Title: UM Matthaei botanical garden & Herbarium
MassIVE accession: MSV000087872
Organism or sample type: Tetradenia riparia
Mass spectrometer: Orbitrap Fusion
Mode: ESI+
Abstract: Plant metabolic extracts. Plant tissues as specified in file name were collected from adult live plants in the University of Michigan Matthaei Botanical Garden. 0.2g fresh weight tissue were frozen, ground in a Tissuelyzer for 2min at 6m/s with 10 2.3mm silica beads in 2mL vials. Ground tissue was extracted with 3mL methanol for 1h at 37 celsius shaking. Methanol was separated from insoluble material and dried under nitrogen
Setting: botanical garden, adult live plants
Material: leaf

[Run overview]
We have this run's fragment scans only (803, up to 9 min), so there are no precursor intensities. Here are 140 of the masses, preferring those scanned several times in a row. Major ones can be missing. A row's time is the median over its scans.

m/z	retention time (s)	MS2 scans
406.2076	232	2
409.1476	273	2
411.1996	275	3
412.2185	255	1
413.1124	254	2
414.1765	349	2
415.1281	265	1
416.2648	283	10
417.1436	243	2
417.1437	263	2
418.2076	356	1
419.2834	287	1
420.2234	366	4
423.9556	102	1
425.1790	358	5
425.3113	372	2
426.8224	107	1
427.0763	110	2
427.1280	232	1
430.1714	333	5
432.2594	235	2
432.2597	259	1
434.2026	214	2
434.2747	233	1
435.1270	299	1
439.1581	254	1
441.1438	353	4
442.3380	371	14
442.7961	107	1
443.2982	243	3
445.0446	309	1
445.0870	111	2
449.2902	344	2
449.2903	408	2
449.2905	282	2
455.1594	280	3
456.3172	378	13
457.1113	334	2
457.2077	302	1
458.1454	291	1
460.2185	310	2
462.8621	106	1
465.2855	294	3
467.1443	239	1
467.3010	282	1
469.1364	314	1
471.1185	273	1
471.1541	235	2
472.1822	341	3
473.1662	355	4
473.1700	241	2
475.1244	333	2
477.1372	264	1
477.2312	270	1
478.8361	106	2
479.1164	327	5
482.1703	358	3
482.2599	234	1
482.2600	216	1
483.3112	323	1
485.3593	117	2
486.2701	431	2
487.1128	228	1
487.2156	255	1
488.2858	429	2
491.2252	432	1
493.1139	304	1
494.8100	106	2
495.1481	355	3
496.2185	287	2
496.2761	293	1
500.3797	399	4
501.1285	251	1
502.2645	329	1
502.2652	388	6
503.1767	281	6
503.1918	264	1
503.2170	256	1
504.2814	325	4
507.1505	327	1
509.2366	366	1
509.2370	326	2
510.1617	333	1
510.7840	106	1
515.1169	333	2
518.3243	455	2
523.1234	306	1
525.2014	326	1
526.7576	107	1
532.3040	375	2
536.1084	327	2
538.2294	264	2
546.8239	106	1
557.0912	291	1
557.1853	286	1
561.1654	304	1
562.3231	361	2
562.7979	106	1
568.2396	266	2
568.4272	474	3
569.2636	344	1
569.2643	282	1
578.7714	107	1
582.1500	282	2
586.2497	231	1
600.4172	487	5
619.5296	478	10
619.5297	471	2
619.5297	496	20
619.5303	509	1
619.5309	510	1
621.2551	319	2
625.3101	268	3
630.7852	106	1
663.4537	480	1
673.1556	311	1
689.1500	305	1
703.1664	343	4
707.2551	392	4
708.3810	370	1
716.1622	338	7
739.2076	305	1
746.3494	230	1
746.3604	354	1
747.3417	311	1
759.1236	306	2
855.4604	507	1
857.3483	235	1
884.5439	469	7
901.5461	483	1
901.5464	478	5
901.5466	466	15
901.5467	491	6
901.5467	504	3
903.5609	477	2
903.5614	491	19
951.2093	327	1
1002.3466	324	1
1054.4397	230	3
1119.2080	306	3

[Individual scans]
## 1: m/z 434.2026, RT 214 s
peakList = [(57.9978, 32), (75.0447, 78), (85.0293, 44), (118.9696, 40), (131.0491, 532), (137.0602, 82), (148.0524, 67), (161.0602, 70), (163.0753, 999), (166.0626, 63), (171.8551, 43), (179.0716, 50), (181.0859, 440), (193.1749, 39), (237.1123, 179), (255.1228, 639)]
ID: Tentatively COc1cc(C=CCO)ccc1OC(CO)COC1OC(CO)C(O)C(O)C1O or a related isomer (C19H28O10, [M+NH4]+). Estimated probability 0.52.
Ranked candidates for C19H28O10 [M+NH4]+:
- COc1cc(C=CCO)ccc1OC(CO)COC1OC(CO)C(O)C(O)C1O (0.28)
- COc1cc(C=CCOC(CO)COC2OC(CO)C(O)C(O)C2O)ccc1O (0.13)
- other (0.59)

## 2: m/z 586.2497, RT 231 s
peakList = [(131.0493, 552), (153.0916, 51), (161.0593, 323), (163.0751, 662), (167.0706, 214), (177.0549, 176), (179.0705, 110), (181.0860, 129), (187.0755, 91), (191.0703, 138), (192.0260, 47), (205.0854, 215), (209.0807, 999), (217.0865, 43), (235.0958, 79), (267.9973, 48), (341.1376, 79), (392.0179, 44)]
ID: Tentatively COc1cc(C=CCO)ccc1OC(CO)C(OC1OC(CO)C(O)C(O)C1O)c1cc(OC)c(O)c(OC)c1 or a related isomer (C27H36O13, [M+NH4]+). Estimated probability 0.52.
Ranked candidates for C27H36O13 [M+NH4]+:
- COc1cc(C=CCO)ccc1OC(CO)C(OC1OC(CO)C(O)C(O)C1O)c1cc(OC)c(O)c(OC)c1 (0.15)
- COc1cc(C=CCO)ccc1OC(CO)C(O)c1cc(OC)c(OC2OC(CO)C(O)C(O)C2O)c(OC)c1 (0.07)
- Guaiacylglycerol beta-sinapyl ether 7-O-glucoside, COc1cc(C(OC2OC(CO)C(O)C(O)C2O)C(CO)Oc2c(OC)cc(C=CCO)cc2OC)ccc1O (0.04)
- Citrusin B, COc1cc(C(O)C(CO)Oc2c(OC)cc(C=CCO)cc2OC)ccc1OC1OC(CO)C(O)C(O)C1O (0.03)
- other (0.71)

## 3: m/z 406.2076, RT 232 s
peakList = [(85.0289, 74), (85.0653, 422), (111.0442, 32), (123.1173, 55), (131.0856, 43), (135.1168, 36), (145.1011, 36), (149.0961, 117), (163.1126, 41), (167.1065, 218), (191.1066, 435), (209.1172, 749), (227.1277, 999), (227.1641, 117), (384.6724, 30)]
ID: C18H28O9, seen as [M+NH4]+. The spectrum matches 12:4+3O fatty acyl hexoside, O=C(O)CC1CCC(=O)C1CC=CCCOC1OC(CO)C(O)C(O)C1O (MSI level 2). Stereochemistry is not determined.

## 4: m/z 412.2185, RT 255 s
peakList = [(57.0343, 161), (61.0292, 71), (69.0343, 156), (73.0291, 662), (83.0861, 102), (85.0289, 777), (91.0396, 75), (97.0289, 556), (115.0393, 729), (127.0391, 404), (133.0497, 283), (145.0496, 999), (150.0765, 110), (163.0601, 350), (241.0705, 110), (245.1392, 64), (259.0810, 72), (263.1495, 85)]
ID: C17H30O10, seen as [M+NH4]+. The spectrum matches 3-Hexenylvicianoside, C1(OCCC=CCC)OC(COC2OCC(O)C(O)C2O)C(O)C(O)C1O (MSI level 2). Regioisomers cannot be ruled out by MS2.

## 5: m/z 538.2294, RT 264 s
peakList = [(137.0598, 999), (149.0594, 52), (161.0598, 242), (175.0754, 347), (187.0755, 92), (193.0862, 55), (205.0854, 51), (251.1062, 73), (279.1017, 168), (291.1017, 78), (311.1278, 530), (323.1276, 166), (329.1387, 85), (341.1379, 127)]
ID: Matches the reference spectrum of Dehydrodiconiferyl alcohol 4-O-beta-D-glucopyranoside. Formula C26H32O11, ion [M+NH4]+, structure C(O)C1OC(Oc2ccc(C3Oc4c(OC)cc(C=CCO)cc4C3CO)cc2OC)C(O)C(O)C1O. A positional isomer or stereoisomer could give the same spectrum.

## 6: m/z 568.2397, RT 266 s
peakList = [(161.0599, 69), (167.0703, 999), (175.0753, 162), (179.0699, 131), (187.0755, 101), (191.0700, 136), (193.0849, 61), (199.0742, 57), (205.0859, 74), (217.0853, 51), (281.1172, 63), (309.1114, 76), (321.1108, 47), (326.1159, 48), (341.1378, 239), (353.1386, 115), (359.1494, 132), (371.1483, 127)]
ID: Tentatively Scorzonoside, COc1cc(C2Oc3c(OC)cc(C=CCO)cc3C2CO)cc(OC)c1OC1OC(CO)C(O)C(O)C1O or a related isomer (C27H34O12, [M+NH4]+). Estimated probability 0.52.
Ranked candidates for C27H34O12 [M+NH4]+:
- Scorzonoside, COc1cc(C2Oc3c(OC)cc(C=CCO)cc3C2CO)cc(OC)c1OC1OC(CO)C(O)C(O)C1O (0.13)
- COc1cc(C2Oc3c(OC)cc(C=CCO)cc3C2COC2OC(CO)C(O)C(O)C2O)cc(OC)c1O (0.04)
- other (0.83)

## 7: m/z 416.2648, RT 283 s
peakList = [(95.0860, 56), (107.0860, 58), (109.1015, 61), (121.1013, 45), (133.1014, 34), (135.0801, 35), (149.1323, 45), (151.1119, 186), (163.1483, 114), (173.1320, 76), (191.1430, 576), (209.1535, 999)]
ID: C21H38NO7+; most likely C21H34O7 as [M+NH4]+. No structure assigned. Estimated probability 0.86.

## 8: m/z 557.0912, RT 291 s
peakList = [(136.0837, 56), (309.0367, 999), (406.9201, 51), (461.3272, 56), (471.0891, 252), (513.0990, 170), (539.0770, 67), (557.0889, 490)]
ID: [M+Na]+ of C24H22O14; probably Luteolin 7-O-(6''-malonylglucoside), O=C(O)CC(=O)OCC1OC(Oc2cc(O)c3c(=O)cc(-c4ccc(O)c(O)c4)oc3c2)C(O)C(O)C1O or a near isomer. Estimated probability 0.83.
Ranked candidates for C24H22O14 [M+Na]+:
- Luteolin 7-O-(6''-malonylglucoside), O=C(O)CC(=O)OCC1OC(Oc2cc(O)c3c(=O)cc(-c4ccc(O)c(O)c4)oc3c2)C(O)C(O)C1O (0.19)
- other (0.81)

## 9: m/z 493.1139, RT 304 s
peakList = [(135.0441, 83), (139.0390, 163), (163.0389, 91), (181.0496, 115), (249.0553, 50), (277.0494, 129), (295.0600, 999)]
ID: Level 3: C26H20O10 | [M+H]+ | Salvianolic acid C or isomer | O=C(C=Cc1ccc(O)c2oc(-c3ccc(O)c(O)c3)cc12)OC(Cc1ccc(O)c(O)c1)C(=O)O

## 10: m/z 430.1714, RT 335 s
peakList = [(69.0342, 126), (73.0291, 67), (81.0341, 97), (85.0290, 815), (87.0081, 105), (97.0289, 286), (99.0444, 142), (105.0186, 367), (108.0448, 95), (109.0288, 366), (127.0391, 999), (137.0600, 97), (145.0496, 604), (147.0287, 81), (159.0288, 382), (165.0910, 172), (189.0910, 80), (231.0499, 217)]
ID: Tentatively C=CCc1ccc(OC2OC(COC(=O)CC(=O)O)C(O)C(O)C2O)c(OC)c1 or a related isomer (C19H24O10, [M+NH4]+). Estimated probability 0.50.
Ranked candidates for C19H24O10 [M+NH4]+:
- C=CCc1ccc(OC2OC(COC(=O)CC(=O)O)C(O)C(O)C2O)c(OC)c1 (0.26)
- other (0.74)

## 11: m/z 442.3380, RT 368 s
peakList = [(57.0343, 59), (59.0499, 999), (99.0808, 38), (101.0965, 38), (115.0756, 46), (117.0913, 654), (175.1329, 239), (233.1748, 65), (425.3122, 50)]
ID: Likely PPG (7), CC(O)COC(C)COC(C)COC(C)COC(C)COC(C)COC(C)CO (C21H44O8, [M+NH4]+). Estimated probability 0.86.
Ranked candidates for C21H44O8 [M+NH4]+:
- PPG (7), CC(O)COC(C)COC(C)COC(C)COC(C)COC(C)COC(C)CO (0.86)
- CC(O)COCC(C)OCC(C)OCC(C)OCC(C)OCC(C)OCC(C)O (0.03)
- other (0.11)

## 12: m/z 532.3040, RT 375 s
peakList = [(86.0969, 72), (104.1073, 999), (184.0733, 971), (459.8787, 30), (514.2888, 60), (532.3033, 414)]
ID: Probably PC 18:3, C26H46NO8P, as [M+H]+. Estimated probability 0.74.

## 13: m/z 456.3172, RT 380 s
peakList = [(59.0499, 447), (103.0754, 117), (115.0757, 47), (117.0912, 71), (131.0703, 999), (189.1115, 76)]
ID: C21H46NO9+; most likely C21H42O9 as [M+NH4]+. No structure assigned. Estimated probability 0.99. Likely class: Organooxygen compounds.
Ranked candidates for C21H42O9 [M+NH4]+:
- CC(O)COC(C)COC(C)COC(C)COC(C)COC(C)COC(C)C(=O)O (in silico) (0.15)
- CC(O)COC(C)COC(C)COC(C)COC(C)COC(C)COCCC(=O)O (0.05)
- other (0.80)

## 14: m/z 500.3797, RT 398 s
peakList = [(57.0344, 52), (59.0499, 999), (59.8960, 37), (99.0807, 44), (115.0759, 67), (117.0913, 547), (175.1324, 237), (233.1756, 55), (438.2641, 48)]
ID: Likely PPG (8), CC(O)COC(C)COC(C)COC(C)COC(C)COC(C)COC(C)COC(C)CO (C24H50O9, [M+NH4]+). Estimated probability 0.72.
Ranked candidates for C24H50O9 [M+NH4]+:
- PPG (8), CC(O)COC(C)COC(C)COC(C)COC(C)COC(C)COC(C)COC(C)CO (0.72)
- CC(O)COC(C)COC(C)COC(C)COCC(C)OCC(C)OCC(C)OCC(C)O (0.06)
- other (0.22)

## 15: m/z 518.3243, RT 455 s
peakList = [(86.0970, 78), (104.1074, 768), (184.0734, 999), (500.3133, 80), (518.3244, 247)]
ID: Fragments are those of a lysophosphatidylcholine. Mass fits LPC 18:3, C26H48NO7P, as [M+H]+.

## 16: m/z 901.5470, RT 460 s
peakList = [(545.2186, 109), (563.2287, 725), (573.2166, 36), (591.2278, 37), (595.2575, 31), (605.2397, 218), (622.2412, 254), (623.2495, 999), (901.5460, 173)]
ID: Tentatively C=CC1=C(C)C2=NC1=CC1=NC(=C(CC)C1=CO)C=c1[nH]c3c(c1C)C(=O)C(O)(C(=O)OC)C=3C1=NC(=C2)C(C)C1CCC(=O)OCC=C(C)CCCC(C)CCCC(C)CCCC(C)C or a related isomer (C55H72N4O7, [M+H]+). Estimated probability 0.51.

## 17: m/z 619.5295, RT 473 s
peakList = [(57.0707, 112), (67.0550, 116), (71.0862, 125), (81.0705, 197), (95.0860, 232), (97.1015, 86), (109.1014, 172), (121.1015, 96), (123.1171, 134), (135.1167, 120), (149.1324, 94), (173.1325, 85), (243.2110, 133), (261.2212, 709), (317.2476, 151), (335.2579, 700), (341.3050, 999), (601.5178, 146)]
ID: C39H71O5+; most likely C39H70O5 as [M+H]+. No structure assigned. Estimated probability 1.00.

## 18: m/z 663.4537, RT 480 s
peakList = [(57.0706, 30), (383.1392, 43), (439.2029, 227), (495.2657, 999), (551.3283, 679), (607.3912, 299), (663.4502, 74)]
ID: Level 2: Tris(2,4-di-tert-butylphenyl)phosphate | C42H63O4P | [M+H]+ | CC(C)(C)c1ccc(OP(=O)(Oc2ccc(C(C)(C)C)cc2C(C)(C)C)Oc2ccc(C(C)(C)C)cc2C(C)(C)C)c(C(C)(C)C)c1

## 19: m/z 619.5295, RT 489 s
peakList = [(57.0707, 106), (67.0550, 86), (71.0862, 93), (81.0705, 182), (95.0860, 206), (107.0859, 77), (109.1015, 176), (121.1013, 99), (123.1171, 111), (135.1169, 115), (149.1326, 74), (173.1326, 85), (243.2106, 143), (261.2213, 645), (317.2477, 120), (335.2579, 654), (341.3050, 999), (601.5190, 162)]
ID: C39H71O5+; most likely C39H70O5 as [M+H]+. No structure assigned. Estimated probability 1.00.

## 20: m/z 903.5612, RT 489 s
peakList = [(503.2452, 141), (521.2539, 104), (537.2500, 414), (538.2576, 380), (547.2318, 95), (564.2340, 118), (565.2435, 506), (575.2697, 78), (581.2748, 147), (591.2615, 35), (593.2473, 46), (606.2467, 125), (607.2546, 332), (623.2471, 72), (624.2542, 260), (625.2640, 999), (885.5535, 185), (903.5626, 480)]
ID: Tentatively C=Cc1c(C)c2cc3nc(c4c5nc(cc6[nH]c(cc1[nH]2)c(C)c6CC)C(C)=C5C(=O)OC4(O)C(=O)OC)C(CCC(=O)OCC=C(C)CCCC(C)CCCC(C)CCCC(C)C)C3C or a related isomer (C55H74N4O7, [M+H]+). Estimated probability 0.62.

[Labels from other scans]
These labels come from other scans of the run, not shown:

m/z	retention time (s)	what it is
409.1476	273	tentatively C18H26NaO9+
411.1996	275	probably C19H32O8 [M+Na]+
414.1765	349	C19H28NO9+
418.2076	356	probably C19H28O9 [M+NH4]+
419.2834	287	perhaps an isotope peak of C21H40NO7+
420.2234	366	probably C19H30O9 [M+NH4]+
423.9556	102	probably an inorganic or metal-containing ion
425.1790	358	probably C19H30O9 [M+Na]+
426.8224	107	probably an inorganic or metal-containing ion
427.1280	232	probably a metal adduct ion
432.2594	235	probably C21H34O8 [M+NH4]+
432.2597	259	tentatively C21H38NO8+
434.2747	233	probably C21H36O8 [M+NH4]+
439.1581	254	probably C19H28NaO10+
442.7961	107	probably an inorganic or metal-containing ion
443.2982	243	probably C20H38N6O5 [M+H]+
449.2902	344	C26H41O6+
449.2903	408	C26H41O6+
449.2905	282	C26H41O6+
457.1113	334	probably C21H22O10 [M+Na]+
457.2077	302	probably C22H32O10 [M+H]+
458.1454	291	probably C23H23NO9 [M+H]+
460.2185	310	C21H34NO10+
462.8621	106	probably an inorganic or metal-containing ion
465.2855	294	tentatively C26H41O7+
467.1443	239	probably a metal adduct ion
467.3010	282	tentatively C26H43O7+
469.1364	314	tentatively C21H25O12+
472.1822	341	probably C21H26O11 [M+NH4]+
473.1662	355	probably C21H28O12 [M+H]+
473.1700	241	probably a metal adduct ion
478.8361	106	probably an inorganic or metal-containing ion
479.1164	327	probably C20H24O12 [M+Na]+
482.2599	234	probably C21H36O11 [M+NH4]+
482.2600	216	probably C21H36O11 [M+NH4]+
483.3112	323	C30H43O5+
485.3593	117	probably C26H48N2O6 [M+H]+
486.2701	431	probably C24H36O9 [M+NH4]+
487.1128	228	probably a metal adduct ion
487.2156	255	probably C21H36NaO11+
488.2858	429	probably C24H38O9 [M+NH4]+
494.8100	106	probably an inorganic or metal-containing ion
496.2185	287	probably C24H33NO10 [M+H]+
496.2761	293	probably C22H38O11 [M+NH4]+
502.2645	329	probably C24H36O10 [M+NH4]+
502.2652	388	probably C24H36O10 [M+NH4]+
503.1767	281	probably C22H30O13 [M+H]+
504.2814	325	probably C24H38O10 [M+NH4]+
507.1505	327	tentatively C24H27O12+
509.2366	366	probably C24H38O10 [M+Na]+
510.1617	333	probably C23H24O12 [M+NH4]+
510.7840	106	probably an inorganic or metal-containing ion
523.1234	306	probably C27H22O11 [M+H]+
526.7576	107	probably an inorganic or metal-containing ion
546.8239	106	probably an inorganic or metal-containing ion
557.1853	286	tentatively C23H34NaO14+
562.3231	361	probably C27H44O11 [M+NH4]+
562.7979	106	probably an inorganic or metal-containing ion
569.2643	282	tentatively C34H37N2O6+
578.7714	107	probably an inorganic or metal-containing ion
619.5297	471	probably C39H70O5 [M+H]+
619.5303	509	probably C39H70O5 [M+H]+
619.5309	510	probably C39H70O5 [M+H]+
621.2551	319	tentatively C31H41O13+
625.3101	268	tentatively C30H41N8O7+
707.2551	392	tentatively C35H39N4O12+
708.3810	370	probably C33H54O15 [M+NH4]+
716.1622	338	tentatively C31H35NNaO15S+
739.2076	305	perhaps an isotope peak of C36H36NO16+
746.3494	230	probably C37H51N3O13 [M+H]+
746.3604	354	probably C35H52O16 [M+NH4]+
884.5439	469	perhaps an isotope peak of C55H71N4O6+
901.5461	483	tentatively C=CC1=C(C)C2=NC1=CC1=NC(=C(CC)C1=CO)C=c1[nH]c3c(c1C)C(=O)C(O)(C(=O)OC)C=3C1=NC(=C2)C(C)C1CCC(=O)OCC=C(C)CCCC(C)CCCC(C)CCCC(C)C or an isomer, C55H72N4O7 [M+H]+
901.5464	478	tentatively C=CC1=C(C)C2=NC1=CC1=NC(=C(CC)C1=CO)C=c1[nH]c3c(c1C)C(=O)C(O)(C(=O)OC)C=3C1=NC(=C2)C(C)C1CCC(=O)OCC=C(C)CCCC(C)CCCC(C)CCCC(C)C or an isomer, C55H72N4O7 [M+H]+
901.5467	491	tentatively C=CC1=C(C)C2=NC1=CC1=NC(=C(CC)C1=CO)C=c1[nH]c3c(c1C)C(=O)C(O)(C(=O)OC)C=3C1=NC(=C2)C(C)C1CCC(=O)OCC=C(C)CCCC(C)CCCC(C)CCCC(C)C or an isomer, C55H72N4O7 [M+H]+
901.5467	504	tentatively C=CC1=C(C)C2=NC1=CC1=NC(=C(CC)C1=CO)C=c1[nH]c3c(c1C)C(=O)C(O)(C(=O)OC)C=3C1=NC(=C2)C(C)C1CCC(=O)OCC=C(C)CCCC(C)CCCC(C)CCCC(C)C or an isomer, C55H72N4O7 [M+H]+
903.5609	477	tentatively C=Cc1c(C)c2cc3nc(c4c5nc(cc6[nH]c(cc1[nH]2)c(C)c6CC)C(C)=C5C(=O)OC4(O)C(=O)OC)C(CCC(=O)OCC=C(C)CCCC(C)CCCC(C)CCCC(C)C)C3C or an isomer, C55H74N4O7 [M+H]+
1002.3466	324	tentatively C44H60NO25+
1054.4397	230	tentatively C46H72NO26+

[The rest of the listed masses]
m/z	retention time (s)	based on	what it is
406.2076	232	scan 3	putatively 12:4+3O fatty acyl hexoside or an isomer, C18H28O9 [M+NH4]+
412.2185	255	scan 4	putatively 3-Hexenylvicianoside or an isomer, C17H30O10 [M+NH4]+
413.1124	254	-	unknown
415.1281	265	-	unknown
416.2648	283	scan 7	probably C21H34O7 [M+NH4]+
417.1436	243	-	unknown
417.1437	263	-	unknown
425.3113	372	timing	probably [M+H]+ of the molecule that gives 442.3380 (likely PPG (7)), usually a lab contaminant
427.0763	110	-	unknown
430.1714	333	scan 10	tentatively C=CCc1ccc(OC2OC(COC(=O)CC(=O)O)C(O)C(O)C2O)c(OC)c1 or an isomer, C19H24O10 [M+NH4]+
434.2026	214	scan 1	tentatively COc1cc(C=CCO)ccc1OC(CO)COC1OC(CO)C(O)C(O)C1O or an isomer, C19H28O10 [M+NH4]+
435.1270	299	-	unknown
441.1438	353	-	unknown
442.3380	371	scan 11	likely PPG (7), C21H44O8 [M+NH4]+, usually a lab contaminant
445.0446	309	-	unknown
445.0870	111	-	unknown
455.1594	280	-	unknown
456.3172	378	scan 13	probably C21H42O9 [M+NH4]+
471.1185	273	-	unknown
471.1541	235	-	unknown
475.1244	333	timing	probably [M+H-H2O]+ of the molecule that gives 510.1617 (C23H24O12)
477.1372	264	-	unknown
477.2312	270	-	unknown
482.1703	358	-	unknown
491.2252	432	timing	probably [M+Na]+ of the molecule that gives 486.2701 (C24H36O9)
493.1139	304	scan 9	tentatively Salvianolic acid C or an isomer, C26H20O10 [M+H]+
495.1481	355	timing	probably [M+Na]+ of the molecule that gives 473.1662 (C21H28O12)
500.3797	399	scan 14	likely PPG (8), C24H50O9 [M+NH4]+, usually a lab contaminant
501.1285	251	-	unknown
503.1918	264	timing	probably [M+H-H2O]+ of the molecule that gives 538.2294 (C26H32O11)
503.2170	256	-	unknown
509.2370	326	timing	probably [M+Na]+ of the molecule that gives 504.2814 (C24H38O10)
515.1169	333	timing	probably [M+Na]+ of the molecule that gives 510.1617 (C23H24O12)
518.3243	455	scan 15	LPC 18:3, C26H48NO7P [M+H]+
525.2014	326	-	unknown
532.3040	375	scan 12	likely PC 18:3, C26H46NO8P [M+H]+
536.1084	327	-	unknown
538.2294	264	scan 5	putatively Dehydrodiconiferyl alcohol 4-O-beta-D-glucopyranoside or an isomer, C26H32O11 [M+NH4]+
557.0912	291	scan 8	likely Luteolin 7-O-(6''-malonylglucoside) or an isomer, C24H22O14 [M+Na]+
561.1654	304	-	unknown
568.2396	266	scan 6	tentatively Scorzonoside or an isomer, C27H34O12 [M+NH4]+
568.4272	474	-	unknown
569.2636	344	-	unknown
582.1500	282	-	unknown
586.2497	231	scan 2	tentatively COc1cc(C=CCO)ccc1OC(CO)C(OC1OC(CO)C(O)C(O)C1O)c1cc(OC)c(O)c(OC)c1 or an isomer, C27H36O13 [M+NH4]+
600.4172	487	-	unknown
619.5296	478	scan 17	probably C39H70O5 [M+H]+
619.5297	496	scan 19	probably C39H70O5 [M+H]+
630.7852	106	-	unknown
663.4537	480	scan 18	putatively Tris(2,4-di-tert-butylphenyl)phosphate, C42H63O4P [M+H]+, usually a lab contaminant
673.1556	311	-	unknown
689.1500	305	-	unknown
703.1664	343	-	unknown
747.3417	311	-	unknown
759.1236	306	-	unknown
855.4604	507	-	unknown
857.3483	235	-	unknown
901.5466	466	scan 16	tentatively C=CC1=C(C)C2=NC1=CC1=NC(=C(CC)C1=CO)C=c1[nH]c3c(c1C)C(=O)C(O)(C(=O)OC)C=3C1=NC(=C2)C(C)C1CCC(=O)OCC=C(C)CCCC(C)CCCC(C)CCCC(C)C or an isomer, C55H72N4O7 [M+H]+
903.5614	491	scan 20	tentatively C=Cc1c(C)c2cc3nc(c4c5nc(cc6[nH]c(cc1[nH]2)c(C)c6CC)C(C)=C5C(=O)OC4(O)C(=O)OC)C(CCC(=O)OCC=C(C)CCCC(C)CCCC(C)CCCC(C)C)C3C or an isomer, C55H74N4O7 [M+H]+
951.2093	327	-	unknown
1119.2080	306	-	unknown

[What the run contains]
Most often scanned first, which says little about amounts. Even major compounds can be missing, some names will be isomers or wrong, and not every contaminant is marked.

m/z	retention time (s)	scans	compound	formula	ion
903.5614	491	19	tentatively C=Cc1c(C)c2cc3nc(c4c5nc(cc6[nH]c(cc1[nH]2)c(C)c6CC)C(C)=C5C(=O)OC4(O)C(=O)OC)C(CCC(=O)OCC=C(C)CCCC(C)CCCC(C)CCCC(C)C)C3C or an isomer	C55H74N4O7	[M+H]+
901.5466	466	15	tentatively C=CC1=C(C)C2=NC1=CC1=NC(=C(CC)C1=CO)C=c1[nH]c3c(c1C)C(=O)C(O)(C(=O)OC)C=3C1=NC(=C2)C(C)C1CCC(=O)OCC=C(C)CCCC(C)CCCC(C)CCCC(C)C or an isomer	C55H72N4O7	[M+H]+
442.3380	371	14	likely PPG (7), usually a lab contaminant	C21H44O8	[M+NH4]+
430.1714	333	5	tentatively C=CCc1ccc(OC2OC(COC(=O)CC(=O)O)C(O)C(O)C2O)c(OC)c1 or an isomer	C19H24O10	[M+NH4]+
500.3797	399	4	likely PPG (8), usually a lab contaminant	C24H50O9	[M+NH4]+
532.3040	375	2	likely PC 18:3	C26H46NO8P	[M+H]+
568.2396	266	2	tentatively Scorzonoside or an isomer	C27H34O12	[M+NH4]+
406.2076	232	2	putatively 12:4+3O fatty acyl hexoside or an isomer	C18H28O9	[M+NH4]+
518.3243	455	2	LPC 18:3	C26H48NO7P	[M+H]+
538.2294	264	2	putatively Dehydrodiconiferyl alcohol 4-O-beta-D-glucopyranoside or an isomer	C26H32O11	[M+NH4]+
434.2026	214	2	tentatively COc1cc(C=CCO)ccc1OC(CO)COC1OC(CO)C(O)C(O)C1O or an isomer	C19H28O10	[M+NH4]+
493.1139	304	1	tentatively Salvianolic acid C or an isomer	C26H20O10	[M+H]+
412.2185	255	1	putatively 3-Hexenylvicianoside or an isomer	C17H30O10	[M+NH4]+
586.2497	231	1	tentatively COc1cc(C=CCO)ccc1OC(CO)C(OC1OC(CO)C(O)C(O)C1O)c1cc(OC)c(O)c(OC)c1 or an isomer	C27H36O13	[M+NH4]+
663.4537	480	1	putatively Tris(2,4-di-tert-butylphenyl)phosphate, usually a lab contaminant	C42H63O4P	[M+H]+
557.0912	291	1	likely Luteolin 7-O-(6''-malonylglucoside) or an isomer	C24H22O14	[M+Na]+